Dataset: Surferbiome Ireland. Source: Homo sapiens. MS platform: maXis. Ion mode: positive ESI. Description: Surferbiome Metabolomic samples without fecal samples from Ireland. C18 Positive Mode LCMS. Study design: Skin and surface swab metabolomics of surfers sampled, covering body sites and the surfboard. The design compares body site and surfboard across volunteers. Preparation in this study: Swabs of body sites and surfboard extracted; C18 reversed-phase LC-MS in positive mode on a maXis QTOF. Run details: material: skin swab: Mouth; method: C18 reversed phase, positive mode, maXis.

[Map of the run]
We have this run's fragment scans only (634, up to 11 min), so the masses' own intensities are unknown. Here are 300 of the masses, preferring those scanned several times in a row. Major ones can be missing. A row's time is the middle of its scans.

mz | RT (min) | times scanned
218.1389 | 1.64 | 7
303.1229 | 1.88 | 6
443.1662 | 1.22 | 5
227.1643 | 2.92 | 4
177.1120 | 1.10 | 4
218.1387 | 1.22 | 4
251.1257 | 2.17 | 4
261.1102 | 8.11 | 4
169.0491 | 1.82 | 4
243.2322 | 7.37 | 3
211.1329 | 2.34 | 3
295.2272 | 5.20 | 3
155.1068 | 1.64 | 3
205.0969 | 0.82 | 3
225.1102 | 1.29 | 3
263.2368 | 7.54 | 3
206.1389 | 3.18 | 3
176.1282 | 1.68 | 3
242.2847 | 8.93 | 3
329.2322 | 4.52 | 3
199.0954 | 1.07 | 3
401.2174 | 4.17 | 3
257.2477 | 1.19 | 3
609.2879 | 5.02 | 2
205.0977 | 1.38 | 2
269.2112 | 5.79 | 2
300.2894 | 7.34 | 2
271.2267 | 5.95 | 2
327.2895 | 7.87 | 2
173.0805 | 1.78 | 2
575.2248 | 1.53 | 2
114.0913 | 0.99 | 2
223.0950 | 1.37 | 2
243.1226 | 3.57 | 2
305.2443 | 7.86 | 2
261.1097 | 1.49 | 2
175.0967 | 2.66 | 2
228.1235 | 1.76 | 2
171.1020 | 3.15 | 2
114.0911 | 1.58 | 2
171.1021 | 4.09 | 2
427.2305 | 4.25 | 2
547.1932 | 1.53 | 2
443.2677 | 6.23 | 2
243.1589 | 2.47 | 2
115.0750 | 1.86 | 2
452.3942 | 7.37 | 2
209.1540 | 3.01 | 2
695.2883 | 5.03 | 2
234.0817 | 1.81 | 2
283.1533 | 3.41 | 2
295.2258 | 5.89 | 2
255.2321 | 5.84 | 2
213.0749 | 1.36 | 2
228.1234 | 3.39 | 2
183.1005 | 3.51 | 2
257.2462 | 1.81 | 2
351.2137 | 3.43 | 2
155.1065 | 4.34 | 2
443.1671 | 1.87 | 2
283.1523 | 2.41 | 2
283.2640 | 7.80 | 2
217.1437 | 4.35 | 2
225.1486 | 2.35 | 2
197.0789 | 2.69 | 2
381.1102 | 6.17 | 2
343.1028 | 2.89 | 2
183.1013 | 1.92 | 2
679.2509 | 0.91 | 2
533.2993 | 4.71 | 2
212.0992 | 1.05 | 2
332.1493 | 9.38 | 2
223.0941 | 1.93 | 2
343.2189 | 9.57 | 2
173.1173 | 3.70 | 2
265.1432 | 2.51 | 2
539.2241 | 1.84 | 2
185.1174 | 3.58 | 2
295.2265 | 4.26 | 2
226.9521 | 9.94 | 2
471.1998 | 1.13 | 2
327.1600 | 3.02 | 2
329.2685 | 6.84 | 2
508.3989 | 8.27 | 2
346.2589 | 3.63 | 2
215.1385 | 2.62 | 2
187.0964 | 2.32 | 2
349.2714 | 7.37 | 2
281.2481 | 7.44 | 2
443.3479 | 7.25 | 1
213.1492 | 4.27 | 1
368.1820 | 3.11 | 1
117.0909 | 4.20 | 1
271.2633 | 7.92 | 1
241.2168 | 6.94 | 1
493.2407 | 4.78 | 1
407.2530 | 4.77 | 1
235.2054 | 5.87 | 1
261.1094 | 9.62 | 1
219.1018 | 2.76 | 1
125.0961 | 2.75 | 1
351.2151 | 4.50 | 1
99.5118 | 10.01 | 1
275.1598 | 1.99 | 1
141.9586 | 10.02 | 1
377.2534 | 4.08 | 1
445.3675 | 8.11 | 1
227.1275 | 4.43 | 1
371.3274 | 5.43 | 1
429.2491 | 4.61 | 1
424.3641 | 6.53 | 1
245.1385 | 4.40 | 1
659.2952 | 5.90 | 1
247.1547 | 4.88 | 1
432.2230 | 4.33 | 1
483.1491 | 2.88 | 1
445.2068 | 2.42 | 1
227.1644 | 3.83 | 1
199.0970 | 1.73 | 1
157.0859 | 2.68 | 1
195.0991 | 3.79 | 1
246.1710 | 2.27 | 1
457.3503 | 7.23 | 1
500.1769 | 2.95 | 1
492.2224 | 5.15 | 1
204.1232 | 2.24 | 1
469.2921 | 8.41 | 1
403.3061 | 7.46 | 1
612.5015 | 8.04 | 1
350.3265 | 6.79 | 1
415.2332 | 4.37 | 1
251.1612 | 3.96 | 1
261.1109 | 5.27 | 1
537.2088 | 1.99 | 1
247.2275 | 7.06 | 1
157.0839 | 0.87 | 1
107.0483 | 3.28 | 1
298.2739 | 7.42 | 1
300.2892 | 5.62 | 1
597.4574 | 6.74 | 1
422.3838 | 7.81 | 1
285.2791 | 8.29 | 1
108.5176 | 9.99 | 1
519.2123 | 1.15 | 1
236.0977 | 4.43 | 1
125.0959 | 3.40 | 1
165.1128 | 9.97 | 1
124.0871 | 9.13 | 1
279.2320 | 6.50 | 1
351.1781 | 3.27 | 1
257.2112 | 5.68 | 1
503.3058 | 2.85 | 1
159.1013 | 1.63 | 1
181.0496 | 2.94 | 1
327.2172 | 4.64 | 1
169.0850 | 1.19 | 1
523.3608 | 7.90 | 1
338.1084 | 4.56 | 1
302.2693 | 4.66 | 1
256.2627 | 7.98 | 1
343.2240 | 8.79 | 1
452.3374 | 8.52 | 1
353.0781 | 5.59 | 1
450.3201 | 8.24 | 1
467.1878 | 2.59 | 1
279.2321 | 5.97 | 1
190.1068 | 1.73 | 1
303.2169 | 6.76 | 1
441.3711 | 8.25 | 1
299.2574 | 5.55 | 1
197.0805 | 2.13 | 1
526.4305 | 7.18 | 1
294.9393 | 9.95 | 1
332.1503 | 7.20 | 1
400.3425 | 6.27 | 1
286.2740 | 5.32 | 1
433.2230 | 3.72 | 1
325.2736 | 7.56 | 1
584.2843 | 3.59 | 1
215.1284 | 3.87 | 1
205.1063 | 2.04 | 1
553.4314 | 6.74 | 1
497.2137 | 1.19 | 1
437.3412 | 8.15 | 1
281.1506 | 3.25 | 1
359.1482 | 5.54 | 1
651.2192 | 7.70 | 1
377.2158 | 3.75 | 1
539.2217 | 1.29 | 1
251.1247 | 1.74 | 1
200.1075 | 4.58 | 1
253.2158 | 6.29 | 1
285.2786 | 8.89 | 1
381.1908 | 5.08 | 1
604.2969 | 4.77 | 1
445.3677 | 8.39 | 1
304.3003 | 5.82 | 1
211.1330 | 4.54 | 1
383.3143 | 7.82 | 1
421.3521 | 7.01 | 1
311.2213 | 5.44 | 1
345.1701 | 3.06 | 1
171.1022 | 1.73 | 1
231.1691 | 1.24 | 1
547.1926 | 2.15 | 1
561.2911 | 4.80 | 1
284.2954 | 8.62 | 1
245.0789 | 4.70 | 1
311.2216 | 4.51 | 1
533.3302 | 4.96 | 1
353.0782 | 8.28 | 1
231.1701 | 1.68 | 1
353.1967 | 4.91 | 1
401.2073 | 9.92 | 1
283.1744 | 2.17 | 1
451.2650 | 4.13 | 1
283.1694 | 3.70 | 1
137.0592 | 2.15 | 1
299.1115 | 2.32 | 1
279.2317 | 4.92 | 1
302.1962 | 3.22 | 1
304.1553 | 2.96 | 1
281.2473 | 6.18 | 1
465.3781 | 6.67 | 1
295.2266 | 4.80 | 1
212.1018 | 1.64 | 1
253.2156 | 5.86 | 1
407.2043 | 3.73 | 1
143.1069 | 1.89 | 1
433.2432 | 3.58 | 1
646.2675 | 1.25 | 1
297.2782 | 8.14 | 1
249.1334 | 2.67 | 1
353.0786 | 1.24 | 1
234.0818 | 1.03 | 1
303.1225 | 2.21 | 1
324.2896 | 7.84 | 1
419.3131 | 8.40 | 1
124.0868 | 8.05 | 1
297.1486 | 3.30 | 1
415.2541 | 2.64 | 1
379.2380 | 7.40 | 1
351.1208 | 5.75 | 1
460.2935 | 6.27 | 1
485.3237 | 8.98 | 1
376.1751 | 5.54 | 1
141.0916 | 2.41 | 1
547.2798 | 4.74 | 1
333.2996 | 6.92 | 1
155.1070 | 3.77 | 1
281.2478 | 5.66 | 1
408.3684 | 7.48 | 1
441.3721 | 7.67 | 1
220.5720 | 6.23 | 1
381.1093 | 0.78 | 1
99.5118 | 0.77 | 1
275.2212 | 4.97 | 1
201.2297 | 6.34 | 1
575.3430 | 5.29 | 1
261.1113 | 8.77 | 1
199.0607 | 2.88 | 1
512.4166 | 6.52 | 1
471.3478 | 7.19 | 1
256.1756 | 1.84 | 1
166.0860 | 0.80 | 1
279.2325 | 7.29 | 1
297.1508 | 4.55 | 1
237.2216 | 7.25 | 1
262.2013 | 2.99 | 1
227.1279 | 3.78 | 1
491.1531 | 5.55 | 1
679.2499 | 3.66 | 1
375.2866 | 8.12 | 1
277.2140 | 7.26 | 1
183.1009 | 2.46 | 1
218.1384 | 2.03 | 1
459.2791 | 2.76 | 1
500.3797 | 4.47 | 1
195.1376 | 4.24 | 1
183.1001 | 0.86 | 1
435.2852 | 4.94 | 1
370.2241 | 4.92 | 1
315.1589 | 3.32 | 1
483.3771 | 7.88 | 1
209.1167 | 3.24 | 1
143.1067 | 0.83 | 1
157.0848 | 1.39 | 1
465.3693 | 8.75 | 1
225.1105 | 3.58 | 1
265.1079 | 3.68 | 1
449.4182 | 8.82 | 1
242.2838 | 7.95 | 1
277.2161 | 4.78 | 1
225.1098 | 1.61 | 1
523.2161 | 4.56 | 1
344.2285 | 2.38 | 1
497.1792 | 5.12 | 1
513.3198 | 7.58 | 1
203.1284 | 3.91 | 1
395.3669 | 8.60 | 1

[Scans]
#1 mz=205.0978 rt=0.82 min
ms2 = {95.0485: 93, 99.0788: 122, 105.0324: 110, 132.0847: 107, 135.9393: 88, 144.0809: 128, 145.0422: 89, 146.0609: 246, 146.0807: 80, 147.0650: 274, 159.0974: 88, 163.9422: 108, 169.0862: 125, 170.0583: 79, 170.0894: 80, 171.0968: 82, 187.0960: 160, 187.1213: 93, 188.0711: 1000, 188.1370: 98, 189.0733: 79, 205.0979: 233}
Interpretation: Likely formula C11H12N2O2 ([M+H]+, ion C11H13N2O2+).
Possible structures for C11H12N2O2 [M+H]+ (probability): Tryptophan, NC(Cc1c[nH]c2ccccc12)C(=O)O (0.24) | 2-(1H-indol-3-ylmethylamino)acetic acid, O=C(O)CNCc1c[nH]c2ccccc12 (0.07) | something else (0.69)
Fragment ions: 95.0485 = C6H7O+ loss of C5H6N2O | 144.0809 = C10H10N+ loss of CH3NO2 | 146.0609 = C9H8NO+ loss of C2H5NO | 188.0711 = C11H10NO2+ loss of NH3 | 205.0979 = C11H13N2O2+ precursor

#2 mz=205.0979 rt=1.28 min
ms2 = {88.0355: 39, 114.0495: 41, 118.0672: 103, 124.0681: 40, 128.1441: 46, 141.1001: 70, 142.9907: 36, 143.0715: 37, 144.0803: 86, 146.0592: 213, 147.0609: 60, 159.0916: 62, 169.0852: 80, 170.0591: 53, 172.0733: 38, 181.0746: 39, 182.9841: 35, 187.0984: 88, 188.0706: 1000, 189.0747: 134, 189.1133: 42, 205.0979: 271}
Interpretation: Likely formula C11H12N2O2 ([M+H]+, ion C11H13N2O2+).
Possible structures for C11H12N2O2 [M+H]+ (probability): 2-(1H-indol-3-ylmethylamino)acetic acid, O=C(O)CNCc1c[nH]c2ccccc12 (0.16) | Tryptophan, NC(Cc1c[nH]c2ccccc12)C(=O)O (0.07) | something else (0.77)
Fragment ions: 144.0803 = C10H10N+ loss of CH3NO2 | 146.0592 = C9H8NO+ loss of C2H5NO | 159.0916 = C10H11N2+ loss of CH2O2 | 170.0591 = C11H8NO+ loss of H2O + NH3 | 188.0706 = C11H10NO2+ loss of NH3 | 205.0979 = C11H13N2O2+ precursor

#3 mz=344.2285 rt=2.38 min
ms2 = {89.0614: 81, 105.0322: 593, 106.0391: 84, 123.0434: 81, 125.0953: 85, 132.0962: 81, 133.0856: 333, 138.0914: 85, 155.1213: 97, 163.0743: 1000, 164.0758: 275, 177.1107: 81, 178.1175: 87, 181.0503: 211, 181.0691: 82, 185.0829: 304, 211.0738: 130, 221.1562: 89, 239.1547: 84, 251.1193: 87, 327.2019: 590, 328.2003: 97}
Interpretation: [M+NH4]+ of C14H30O8, probably heptaethylene glycol, OCCOCCOCCOCCOCCOCCOCCO. A better scan would help confirm this.
Possible structures for C14H30O8 [M+NH4]+ (probability): heptaethylene glycol, OCCOCCOCCOCCOCCOCCOCCO (0.86) | something else (0.14)
Fragment ions: 123.0434 = C7H7O2+ | 125.0953 = C8H13O+ | 133.0856 = C6H13O3+ | 163.0743 = C10H11O2+ | 327.2019 = C14H31O8+ loss of NH3

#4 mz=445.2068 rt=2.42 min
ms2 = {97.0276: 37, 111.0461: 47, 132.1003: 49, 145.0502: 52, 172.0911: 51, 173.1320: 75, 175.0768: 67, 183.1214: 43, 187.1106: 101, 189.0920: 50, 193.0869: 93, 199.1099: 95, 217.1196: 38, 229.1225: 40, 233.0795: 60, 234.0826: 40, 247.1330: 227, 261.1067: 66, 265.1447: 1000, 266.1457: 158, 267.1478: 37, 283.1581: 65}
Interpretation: [M+H]+ of C21H32O10; a weak lead is dihydrophaseic acid 4-O-glucoside, CC(C=CC1(O)C2(C)COC1(C)CC(OC1OC(CO)C(O)C(O)C1O)C2)=CC(=O)O or something close to it.
Fragment ions: 145.0502 = C6H9O4+ | 173.1320 = C13H17+ | 187.1106 = C13H15O+ | 189.0920 = C12H13O2+ | 193.0869 = C11H13O3+ | 229.1225 = C15H17O2+ | 233.0795 = C13H13O4+ | 247.1330 = C15H19O3+ loss of C6H14O7 | 265.1447 = C15H21O4+ loss of C6H12O6

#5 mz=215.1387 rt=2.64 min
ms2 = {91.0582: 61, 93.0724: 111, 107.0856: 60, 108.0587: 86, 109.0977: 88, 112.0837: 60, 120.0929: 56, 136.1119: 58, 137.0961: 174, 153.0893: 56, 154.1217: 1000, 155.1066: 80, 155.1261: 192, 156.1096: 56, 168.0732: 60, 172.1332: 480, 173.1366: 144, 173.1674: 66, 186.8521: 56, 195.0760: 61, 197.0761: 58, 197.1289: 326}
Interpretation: Likely formula C10H18N2O3 ([M+H]+, ion C10H19N2O3+).
Possible structures for C10H18N2O3 [M+H]+ (probability): Dethiobiotin, CC1NC(=O)NC1CCCCCC(=O)O (0.37) | 2-[1-[(carbamoylamino)methyl]cyclohexyl]acetic acid, NC(=O)NCC1(CC(=O)O)CCCCC1 (0.16) | something else (0.47)
Fragment ions: 107.0856 = C8H11+ loss of C2H8N2O3 | 136.1119 = C9H14N+ loss of CH5NO3 | 137.0961 = C9H13O+ loss of CH6N2O2 | 154.1217 = C9H16NO+ loss of CH3NO2 | 155.1066 = C9H15O2+ loss of CH4N2O | 172.1332 = C9H18NO2+ loss of HNCO | 197.1289 = C10H17N2O2+ loss of H2O

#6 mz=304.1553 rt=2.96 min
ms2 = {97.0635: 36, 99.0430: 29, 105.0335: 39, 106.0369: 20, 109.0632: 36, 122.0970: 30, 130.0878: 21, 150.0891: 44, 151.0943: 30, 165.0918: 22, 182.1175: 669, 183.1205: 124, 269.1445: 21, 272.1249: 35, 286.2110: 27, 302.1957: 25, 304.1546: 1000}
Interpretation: [M+H]+ of C17H21NO4; best candidate, uncertain: Cocaine, COC(=O)C1C(OC(=O)c2ccccc2)CC2CCC1N2C. Likely class: Benzene and substituted derivatives.
Possible structures for C17H21NO4 [M+H]+ (probability): Cocaine, COC(=O)C1C(OC(=O)c2ccccc2)CC2CCC1N2C (0.56) | CCOC(=O)C1C2CCC(CC1OC(=O)c1ccccc1)N2 (0.22) | COC(=O)C1CC(OC(=O)c2ccccc2)C2CCC1N2C (0.06) | something else (0.16)
Fragment ions: 99.0430 = C5H7O2+ | 105.0335 = C7H5O+ loss of C10H17NO3 | 122.0970 = C8H12N+ loss of C9H10O4 | 182.1175 = C10H16NO2+ loss of C7H6O2 | 304.1546 = C17H22NO4+ precursor

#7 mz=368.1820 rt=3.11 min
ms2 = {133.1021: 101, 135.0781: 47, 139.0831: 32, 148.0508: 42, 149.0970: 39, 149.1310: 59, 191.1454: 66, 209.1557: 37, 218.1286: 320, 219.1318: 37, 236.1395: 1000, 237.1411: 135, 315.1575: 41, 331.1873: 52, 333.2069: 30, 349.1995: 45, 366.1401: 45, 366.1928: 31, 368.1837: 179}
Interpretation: Likely formula C17H25N3O6 ([M+H]+, ion C17H26N3O6+). Likely class: Pyrimidine nucleosides.
Possible structures for C17H25N3O6 [M+H]+ (probability): CCCCCC(O)c1cnc2ccn(C3OC(CO)C(O)C3O)c(=O)n12 (in silico) (0.15) | something else (0.85)
Fragment ions: 133.1021 = C10H13+ | 148.0508 = C7H6N3O+ | 218.1286 = C12H16N3O+ loss of C5H10O5 | 236.1395 = C12H18N3O2+ loss of C5H8O4 | 368.1837 = C17H26N3O6+ precursor

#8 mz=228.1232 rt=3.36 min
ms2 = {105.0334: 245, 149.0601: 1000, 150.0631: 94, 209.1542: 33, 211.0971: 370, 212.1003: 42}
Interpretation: [M+NH4]+ of C11H14O4, probably 2-(2-Hydroxyethoxy)ethyl benzoate, O=C(OCCOCCO)c1ccccc1.
Possible structures for C11H14O4 [M+NH4]+ (probability): 2-(2-Hydroxyethoxy)ethyl benzoate, O=C(OCCOCCO)c1ccccc1 (0.80) | something else (0.20)
Fragment ions: 105.0334 = C7H5O+ benzoyl | 149.0601 = C9H9O2+ | 211.0971 = C11H15O4+ loss of NH3

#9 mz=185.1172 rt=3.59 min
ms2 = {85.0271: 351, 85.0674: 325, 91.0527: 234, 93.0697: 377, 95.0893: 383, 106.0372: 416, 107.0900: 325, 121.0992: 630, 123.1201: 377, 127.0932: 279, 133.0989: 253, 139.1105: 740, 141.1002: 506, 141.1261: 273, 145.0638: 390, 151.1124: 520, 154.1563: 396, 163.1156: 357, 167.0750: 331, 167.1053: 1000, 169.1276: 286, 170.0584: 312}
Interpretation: Likely formula C10H16O3 ([M+H]+, ion C10H17O3+). Much of the strong signal is not assigned to this ion.

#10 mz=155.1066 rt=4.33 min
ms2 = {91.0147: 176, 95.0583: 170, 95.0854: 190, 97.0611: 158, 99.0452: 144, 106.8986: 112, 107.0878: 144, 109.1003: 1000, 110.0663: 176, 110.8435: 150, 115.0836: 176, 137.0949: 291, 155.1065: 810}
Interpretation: Likely formula C9H14O2 ([M+H]+, ion C9H15O2+).

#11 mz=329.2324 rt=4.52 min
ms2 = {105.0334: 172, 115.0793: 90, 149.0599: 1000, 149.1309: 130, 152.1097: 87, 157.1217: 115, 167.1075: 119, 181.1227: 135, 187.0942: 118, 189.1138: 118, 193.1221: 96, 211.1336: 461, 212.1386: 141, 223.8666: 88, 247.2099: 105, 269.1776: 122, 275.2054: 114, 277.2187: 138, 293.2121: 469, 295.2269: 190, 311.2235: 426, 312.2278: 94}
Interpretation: Likely formula C18H32O5 ([M+H]+, ion C18H33O5+).
Fragment ions: 105.0334 = C7H5O+ | 149.0599 = C9H9O2+ | 157.1217 = C9H17O2+ loss of C9H16O3 | 167.1075 = C10H15O2+ loss of C8H18O3 | 181.1227 = C11H17O2+ loss of C7H16O3 | 211.1336 = C12H19O3+ loss of C6H14O2 | 293.2121 = C18H29O3+ loss of 2 H2O | 311.2235 = C18H31O4+ loss of H2O

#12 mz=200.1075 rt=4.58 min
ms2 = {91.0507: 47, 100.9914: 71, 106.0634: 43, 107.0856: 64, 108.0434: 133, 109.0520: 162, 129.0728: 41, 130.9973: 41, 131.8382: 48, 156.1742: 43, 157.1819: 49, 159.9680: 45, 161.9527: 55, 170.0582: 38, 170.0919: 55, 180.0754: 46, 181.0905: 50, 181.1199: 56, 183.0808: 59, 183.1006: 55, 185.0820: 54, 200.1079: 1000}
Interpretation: [M+H]+ of C13H13NO; a weak lead is p-(p-Toluidino)phenol, Cc1ccc(Nc2ccc(O)cc2)cc1 or something close to it.

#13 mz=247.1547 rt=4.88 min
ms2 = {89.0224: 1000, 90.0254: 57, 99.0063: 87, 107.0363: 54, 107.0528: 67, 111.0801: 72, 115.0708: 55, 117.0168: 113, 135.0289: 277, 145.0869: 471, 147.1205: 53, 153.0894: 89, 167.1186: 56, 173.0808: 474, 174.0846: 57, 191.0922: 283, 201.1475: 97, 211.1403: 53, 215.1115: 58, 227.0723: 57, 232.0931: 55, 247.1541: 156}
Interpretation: [M+H]+ of C12H22O5, probably dibutyl (s)-malate, CCCCOC(=O)CC(O)C(=O)OCCCC.
Possible structures for C12H22O5 [M+H]+ (probability): dibutyl (s)-malate, CCCCOC(=O)CC(O)C(=O)OCCCC (0.71) | something else (0.29)
Fragment ions: 89.0224 = C3H5O3+ loss of C9H18O2 | 111.0801 = C7H11O+ loss of C5H12O4 | 135.0289 = C4H7O5+ loss of C8H16 | 145.0869 = C7H13O3+ loss of C5H10O2 | 173.0808 = C8H13O4+ loss of C4H10O | 191.0922 = C8H15O5+ loss of C4H8 | 201.1475 = C11H21O3+ loss of CH2O2 | 247.1541 = C12H23O5+ precursor

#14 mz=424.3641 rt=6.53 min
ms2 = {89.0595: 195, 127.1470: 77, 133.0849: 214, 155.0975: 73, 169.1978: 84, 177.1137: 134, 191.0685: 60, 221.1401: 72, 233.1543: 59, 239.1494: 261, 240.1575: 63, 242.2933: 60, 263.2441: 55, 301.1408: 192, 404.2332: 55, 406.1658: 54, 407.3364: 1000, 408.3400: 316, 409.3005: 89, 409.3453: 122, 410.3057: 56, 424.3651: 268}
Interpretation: Likely Laureth-5, CCCCCCCCCCCCOCCOCCOCCOCCOCCO or a close isomer (C22H46O6, [M+NH4]+). A better scan would help confirm this.
Fragment ions: 239.1494 = C10H23O6+ loss of C12H27N | 407.3364 = C22H47O6+ loss of NH3 | 424.3651 = C22H50NO6+ precursor

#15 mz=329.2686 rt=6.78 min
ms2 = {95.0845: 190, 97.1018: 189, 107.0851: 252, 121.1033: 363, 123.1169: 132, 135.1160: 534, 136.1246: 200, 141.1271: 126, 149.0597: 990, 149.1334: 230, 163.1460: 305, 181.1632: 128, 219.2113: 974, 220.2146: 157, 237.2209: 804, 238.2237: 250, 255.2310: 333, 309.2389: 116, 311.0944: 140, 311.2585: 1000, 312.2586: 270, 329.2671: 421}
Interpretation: Probably MG 16:1, C19H36O4, as [M+H]+.
Fragment ions: 95.0845 = C7H11+ | 97.1018 = C7H13+ | 107.0851 = C8H11+ | 123.1169 = C9H15+ | 135.1160 = C10H15+ | 141.1271 = C9H17O+ loss of C10H20O3 | 149.1334 = C11H17+ | 219.2113 = C16H27+ | 237.2209 = C16H29O+ loss of C3H8O3 | 255.2310 = C16H31O2+ loss of C3H6O2 | 311.2585 = C19H35O3+ loss of H2O | 329.2671 = C19H37O4+ precursor

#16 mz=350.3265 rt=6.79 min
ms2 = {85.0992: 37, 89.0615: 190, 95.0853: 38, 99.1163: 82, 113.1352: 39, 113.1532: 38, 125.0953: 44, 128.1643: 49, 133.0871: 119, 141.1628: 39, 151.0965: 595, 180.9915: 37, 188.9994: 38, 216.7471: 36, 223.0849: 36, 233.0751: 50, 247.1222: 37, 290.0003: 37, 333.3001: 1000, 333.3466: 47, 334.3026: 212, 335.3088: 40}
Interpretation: [M+NH4]+ of C19H40O4; a weak lead is 2-[2-(2-tridecoxyethoxy)ethoxy]ethanol, CCCCCCCCCCCCCOCCOCCOCCO or something close to it. A better scan would help confirm this.
Fragment ions: 99.1163 = C7H15+ | 125.0953 = C8H13O+ | 151.0965 = C6H15O4+ loss of C13H29N | 333.3001 = C19H41O4+ loss of NH3

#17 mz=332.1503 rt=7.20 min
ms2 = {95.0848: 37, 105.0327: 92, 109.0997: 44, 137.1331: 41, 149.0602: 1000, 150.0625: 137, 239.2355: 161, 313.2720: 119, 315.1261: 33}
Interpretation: [M+NH4]+ of C18H18O5; best candidate, uncertain: Diethylene glycol dibenzoate, O=C(OCCOCCOC(=O)c1ccccc1)c1ccccc1.
Possible structures for C18H18O5 [M+NH4]+ (probability): Diethylene glycol dibenzoate, O=C(OCCOCCOC(=O)c1ccccc1)c1ccccc1 (0.67) | something else (0.33)
Fragment ions: 105.0327 = C7H5O+ | 137.1331 = C10H17+ loss of C8H5NO5 | 149.0602 = C9H9O2+ loss of C9H13NO3

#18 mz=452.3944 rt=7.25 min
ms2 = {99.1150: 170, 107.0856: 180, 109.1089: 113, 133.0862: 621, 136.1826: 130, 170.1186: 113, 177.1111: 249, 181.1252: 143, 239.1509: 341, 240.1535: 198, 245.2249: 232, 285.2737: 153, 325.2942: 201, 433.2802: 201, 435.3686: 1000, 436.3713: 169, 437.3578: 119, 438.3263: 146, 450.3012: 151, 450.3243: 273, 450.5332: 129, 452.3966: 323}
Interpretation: Likely formula C24H50O6 ([M+NH4]+, ion C24H54NO6+).

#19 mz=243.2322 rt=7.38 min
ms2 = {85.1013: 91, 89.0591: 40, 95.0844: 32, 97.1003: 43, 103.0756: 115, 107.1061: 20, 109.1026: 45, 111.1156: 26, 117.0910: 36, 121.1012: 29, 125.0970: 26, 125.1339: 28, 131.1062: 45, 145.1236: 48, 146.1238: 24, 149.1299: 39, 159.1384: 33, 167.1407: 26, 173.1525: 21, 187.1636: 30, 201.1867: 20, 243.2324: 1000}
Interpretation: Likely formula C15H30O2 ([M+H]+, ion C15H31O2+).

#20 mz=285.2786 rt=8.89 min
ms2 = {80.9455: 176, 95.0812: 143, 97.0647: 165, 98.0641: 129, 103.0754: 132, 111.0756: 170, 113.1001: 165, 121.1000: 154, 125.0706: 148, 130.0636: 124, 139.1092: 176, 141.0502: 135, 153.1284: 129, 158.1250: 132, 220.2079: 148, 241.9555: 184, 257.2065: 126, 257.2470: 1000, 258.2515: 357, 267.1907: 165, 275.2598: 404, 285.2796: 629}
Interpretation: [M+H]+ of C18H36O2; a weak lead is ethyl hexadecanoate, CCCCCCCCCCCCCCCC(=O)OCC or something close to it. Much of the strong signal is not assigned to this ion.

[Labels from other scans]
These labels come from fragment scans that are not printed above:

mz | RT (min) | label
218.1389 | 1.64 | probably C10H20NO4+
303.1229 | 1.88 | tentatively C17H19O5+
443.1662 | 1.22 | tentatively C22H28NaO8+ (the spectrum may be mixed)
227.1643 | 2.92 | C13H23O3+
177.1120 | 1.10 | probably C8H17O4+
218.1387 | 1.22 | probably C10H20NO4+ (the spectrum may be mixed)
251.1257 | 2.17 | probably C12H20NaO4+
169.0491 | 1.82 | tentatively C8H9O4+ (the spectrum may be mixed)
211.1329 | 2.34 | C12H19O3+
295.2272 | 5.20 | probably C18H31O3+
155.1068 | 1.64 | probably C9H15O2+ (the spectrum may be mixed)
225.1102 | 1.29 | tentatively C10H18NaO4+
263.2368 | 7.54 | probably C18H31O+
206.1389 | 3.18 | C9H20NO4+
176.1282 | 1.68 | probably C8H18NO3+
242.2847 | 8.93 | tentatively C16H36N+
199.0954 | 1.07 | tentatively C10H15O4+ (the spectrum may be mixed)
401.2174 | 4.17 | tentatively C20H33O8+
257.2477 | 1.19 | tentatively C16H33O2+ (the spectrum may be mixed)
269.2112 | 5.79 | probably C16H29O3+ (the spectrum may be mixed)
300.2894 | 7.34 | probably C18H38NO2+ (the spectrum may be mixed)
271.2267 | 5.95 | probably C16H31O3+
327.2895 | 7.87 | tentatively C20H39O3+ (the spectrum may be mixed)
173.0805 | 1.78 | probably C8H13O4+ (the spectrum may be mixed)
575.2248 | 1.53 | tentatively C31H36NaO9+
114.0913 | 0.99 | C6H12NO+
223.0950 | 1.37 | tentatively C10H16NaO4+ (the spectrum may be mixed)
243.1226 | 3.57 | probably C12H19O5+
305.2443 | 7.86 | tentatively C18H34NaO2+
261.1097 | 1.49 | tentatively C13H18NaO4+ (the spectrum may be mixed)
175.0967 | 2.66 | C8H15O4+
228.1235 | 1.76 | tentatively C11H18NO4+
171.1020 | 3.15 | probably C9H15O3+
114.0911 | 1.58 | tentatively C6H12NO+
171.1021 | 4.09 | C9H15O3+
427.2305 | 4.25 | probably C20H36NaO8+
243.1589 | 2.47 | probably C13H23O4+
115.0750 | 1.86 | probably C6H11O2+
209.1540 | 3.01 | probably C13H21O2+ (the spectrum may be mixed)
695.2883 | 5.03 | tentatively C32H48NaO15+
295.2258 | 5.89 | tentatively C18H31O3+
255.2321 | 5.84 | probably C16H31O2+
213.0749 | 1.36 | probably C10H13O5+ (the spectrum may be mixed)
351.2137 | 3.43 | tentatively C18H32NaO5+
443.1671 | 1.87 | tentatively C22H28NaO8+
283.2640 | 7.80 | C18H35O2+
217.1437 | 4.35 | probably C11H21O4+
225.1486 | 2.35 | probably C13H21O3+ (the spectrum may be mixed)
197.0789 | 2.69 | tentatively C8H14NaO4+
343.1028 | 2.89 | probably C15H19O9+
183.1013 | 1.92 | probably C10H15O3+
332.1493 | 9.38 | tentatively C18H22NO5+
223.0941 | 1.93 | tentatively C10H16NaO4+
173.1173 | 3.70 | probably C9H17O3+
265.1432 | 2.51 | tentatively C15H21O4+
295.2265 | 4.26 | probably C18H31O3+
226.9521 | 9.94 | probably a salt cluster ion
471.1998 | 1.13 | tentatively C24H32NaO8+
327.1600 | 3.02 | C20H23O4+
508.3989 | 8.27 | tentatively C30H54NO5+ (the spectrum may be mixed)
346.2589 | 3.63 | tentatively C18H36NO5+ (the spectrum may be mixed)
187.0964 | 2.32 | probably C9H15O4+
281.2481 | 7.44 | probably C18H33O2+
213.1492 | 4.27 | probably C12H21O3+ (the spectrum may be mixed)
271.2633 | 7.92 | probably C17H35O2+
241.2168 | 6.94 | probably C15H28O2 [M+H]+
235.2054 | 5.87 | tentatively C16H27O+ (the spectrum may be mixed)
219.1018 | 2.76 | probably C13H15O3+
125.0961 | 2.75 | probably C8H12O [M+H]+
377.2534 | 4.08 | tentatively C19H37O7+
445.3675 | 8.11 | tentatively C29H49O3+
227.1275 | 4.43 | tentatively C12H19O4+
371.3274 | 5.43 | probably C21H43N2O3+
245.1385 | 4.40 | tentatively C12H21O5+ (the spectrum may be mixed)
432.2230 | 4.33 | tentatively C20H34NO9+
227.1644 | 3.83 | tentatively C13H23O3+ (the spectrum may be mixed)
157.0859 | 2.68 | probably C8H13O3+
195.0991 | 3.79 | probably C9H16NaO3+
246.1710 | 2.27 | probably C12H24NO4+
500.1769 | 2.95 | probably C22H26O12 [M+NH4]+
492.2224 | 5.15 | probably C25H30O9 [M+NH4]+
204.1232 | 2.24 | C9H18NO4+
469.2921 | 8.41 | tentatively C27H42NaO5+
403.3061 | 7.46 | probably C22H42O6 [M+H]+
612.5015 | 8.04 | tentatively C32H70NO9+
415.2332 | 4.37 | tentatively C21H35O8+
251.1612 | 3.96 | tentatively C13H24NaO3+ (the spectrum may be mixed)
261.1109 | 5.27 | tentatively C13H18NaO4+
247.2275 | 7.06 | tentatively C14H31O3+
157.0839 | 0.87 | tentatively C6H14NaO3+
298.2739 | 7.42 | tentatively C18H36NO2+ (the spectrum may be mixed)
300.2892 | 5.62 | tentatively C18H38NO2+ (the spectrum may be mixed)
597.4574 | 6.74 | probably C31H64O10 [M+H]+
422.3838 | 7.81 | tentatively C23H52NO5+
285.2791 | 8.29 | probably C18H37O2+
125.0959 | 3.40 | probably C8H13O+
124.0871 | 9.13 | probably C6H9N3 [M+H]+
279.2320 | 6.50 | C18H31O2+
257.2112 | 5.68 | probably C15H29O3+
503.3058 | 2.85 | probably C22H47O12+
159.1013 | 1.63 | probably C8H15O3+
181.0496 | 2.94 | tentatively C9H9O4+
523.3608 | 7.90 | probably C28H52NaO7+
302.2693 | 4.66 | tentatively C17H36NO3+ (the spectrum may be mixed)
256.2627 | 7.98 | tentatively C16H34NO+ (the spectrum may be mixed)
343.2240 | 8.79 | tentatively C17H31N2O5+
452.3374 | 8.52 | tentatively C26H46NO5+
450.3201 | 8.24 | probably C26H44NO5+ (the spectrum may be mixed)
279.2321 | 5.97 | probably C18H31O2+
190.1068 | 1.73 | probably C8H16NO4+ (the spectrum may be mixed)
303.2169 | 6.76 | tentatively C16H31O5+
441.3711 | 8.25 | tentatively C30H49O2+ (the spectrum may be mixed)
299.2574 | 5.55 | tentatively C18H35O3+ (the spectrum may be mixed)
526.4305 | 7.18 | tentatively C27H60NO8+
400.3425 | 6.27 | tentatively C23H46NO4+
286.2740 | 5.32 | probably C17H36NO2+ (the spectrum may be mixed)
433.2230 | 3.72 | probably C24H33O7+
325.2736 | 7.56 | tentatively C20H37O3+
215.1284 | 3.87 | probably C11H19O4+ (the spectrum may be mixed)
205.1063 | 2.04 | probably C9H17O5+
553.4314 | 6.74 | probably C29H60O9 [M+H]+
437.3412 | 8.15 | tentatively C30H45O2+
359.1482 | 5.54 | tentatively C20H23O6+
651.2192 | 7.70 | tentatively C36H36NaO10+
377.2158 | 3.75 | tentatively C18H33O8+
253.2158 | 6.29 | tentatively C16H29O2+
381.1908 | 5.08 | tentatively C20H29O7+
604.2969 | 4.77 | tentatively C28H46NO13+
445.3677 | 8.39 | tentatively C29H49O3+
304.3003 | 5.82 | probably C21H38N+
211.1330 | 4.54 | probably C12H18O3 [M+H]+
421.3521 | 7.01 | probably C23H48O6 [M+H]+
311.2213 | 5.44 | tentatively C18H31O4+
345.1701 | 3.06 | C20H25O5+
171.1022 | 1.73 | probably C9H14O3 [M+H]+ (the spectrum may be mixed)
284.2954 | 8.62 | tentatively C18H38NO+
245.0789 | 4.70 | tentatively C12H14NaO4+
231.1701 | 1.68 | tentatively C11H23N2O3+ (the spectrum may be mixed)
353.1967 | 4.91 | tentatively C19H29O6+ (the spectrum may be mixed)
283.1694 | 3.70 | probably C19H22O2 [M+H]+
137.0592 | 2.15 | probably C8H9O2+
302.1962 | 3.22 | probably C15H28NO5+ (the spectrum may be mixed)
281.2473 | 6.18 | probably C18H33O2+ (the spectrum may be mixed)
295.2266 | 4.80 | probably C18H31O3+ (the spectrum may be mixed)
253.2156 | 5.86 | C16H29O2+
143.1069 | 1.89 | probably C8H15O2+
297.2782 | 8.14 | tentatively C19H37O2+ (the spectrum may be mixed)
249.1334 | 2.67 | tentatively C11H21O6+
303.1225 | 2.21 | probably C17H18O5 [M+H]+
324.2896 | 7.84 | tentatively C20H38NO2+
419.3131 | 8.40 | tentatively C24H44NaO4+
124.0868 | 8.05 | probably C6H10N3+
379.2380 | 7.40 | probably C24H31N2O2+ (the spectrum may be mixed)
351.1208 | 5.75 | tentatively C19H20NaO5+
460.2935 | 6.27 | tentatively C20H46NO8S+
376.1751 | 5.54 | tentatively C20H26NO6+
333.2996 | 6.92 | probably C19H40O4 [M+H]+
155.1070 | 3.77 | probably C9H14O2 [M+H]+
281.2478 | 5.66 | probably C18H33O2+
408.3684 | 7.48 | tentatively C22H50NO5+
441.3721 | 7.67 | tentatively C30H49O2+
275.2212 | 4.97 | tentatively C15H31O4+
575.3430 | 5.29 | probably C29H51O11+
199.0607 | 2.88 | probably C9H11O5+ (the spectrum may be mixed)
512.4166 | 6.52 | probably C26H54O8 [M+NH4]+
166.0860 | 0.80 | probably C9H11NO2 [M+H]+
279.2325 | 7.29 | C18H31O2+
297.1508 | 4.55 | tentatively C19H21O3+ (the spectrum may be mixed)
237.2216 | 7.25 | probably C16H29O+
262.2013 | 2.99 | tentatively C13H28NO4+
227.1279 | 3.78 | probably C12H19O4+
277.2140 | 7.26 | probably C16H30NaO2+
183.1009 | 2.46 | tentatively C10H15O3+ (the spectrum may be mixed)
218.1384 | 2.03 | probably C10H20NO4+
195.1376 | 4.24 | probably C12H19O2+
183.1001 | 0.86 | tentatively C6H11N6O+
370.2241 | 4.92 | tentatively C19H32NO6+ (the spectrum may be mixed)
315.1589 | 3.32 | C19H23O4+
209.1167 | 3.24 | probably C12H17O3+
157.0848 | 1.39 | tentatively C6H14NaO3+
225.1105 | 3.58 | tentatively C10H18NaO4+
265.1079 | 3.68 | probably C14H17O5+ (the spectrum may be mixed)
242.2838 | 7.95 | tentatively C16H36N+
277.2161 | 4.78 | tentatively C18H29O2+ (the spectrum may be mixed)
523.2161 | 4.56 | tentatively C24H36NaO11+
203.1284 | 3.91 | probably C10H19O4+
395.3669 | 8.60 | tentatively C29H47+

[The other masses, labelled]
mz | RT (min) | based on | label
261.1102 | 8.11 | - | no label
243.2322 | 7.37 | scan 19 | probably C15H30O2 [M+H]+
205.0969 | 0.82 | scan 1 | probably C11H12N2O2 [M+H]+
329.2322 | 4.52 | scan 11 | probably C18H32O5 [M+H]+
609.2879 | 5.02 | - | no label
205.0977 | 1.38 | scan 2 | probably C11H12N2O2 [M+H]+
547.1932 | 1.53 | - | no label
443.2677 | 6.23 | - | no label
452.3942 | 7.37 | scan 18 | probably C24H50O6 [M+NH4]+
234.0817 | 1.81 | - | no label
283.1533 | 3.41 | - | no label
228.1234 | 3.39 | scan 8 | likely 2-(2-Hydroxyethoxy)ethyl benzoate, C11H14O4 [M+NH4]+, usually a lab contaminant
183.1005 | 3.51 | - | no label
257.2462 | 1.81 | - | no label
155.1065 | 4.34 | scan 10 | probably C9H14O2 [M+H]+
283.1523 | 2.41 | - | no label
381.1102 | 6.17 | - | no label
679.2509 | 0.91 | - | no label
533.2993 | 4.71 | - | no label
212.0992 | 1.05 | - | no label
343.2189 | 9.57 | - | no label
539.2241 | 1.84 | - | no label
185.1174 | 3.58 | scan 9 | probably C10H16O3 [M+H]+ (the spectrum may be mixed)
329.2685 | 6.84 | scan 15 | likely MG 16:1, C19H36O4 [M+H]+
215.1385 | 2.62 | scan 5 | probably C10H18N2O3 [M+H]+
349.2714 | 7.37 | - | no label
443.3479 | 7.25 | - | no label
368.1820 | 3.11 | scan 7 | probably C17H25N3O6 [M+H]+
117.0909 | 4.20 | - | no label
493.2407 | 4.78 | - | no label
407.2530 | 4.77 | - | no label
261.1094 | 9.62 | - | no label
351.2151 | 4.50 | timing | probably [M+Na]+ of the molecule that gives 329.2322 (C18H32O5)
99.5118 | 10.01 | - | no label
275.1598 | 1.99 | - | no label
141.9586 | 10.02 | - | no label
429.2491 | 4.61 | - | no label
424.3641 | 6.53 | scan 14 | likely Laureth-5 or an isomer, C22H46O6 [M+NH4]+, usually a lab contaminant
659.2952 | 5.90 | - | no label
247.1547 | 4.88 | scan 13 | likely dibutyl (s)-malate, C12H22O5 [M+H]+, usually a lab contaminant
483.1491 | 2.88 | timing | probably [M+H]+ of the molecule that gives 500.1769 (C22H26O12)
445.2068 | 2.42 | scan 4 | tentatively dihydrophaseic acid 4-O-glucoside or an isomer, C21H32O10 [M+H]+
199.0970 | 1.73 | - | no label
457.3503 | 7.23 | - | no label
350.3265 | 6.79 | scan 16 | tentatively 2-[2-(2-tridecoxyethoxy)ethoxy]ethanol or an isomer, C19H40O4 [M+NH4]+, usually a lab contaminant
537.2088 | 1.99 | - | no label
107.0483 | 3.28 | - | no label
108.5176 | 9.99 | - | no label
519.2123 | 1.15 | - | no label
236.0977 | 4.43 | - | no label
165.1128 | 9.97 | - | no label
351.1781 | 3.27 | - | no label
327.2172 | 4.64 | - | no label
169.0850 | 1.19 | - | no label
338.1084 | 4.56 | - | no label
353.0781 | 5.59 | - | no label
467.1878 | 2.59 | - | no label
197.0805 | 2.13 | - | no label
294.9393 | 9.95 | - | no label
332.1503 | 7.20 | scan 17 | tentatively Diethylene glycol dibenzoate, C18H18O5 [M+NH4]+, usually a lab contaminant
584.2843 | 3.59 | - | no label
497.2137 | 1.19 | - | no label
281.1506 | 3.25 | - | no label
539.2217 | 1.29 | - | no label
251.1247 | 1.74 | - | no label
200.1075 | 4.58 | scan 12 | tentatively p-(p-Toluidino)phenol or an isomer, C13H13NO [M+H]+
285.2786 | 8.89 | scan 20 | tentatively ethyl hexadecanoate or an isomer, C18H36O2 [M+H]+ (the spectrum may be mixed)
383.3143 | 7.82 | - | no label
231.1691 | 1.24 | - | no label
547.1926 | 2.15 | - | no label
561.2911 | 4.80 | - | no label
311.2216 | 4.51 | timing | probably [M+H-H2O]+ of the molecule that gives 329.2322 (C18H32O5)
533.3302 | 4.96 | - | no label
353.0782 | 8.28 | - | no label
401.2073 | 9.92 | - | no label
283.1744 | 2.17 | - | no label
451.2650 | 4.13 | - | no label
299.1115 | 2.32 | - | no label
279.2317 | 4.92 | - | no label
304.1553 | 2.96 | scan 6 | tentatively Cocaine, C17H21NO4 [M+H]+
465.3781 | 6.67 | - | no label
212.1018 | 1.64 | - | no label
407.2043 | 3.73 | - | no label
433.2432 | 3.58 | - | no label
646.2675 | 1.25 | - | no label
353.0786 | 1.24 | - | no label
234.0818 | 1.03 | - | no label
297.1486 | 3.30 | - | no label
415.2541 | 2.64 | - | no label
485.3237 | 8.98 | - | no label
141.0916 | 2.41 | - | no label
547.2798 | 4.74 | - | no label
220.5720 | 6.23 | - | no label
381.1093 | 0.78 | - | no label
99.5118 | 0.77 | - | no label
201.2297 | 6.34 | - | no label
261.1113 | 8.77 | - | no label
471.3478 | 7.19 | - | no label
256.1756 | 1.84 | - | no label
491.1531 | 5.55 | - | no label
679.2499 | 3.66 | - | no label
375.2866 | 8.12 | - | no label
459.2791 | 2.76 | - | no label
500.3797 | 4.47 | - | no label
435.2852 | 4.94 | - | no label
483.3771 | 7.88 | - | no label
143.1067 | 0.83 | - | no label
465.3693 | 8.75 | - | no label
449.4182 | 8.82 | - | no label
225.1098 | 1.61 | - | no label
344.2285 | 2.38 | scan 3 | likely heptaethylene glycol, C14H30O8 [M+NH4]+, usually a lab contaminant
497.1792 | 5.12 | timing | probably [M+Na]+ of the molecule that gives 492.2224 (C25H30O9)
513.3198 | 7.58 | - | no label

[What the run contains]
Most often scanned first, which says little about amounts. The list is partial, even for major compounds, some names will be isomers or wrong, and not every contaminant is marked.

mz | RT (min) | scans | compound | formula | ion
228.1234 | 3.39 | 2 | likely 2-(2-Hydroxyethoxy)ethyl benzoate, usually a lab contaminant | C11H14O4 | [M+NH4]+
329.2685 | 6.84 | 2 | likely MG 16:1 | C19H36O4 | [M+H]+
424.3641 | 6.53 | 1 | likely Laureth-5 or an isomer, usually a lab contaminant | C22H46O6 | [M+NH4]+
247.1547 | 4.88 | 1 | likely dibutyl (s)-malate, usually a lab contaminant | C12H22O5 | [M+H]+
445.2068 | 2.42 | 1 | tentatively dihydrophaseic acid 4-O-glucoside or an isomer | C21H32O10 | [M+H]+
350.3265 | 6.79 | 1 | tentatively 2-[2-(2-tridecoxyethoxy)ethoxy]ethanol or an isomer, usually a lab contaminant | C19H40O4 | [M+NH4]+
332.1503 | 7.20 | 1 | tentatively Diethylene glycol dibenzoate, usually a lab contaminant | C18H18O5 | [M+NH4]+
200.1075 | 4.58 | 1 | tentatively p-(p-Toluidino)phenol or an isomer | C13H13NO | [M+H]+
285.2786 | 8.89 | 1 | tentatively ethyl hexadecanoate or an isomer (the spectrum may be mixed) | C18H36O2 | [M+H]+
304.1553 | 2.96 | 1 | tentatively Cocaine | C17H21NO4 | [M+H]+
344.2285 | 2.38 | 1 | likely heptaethylene glycol, usually a lab contaminant | C14H30O8 | [M+NH4]+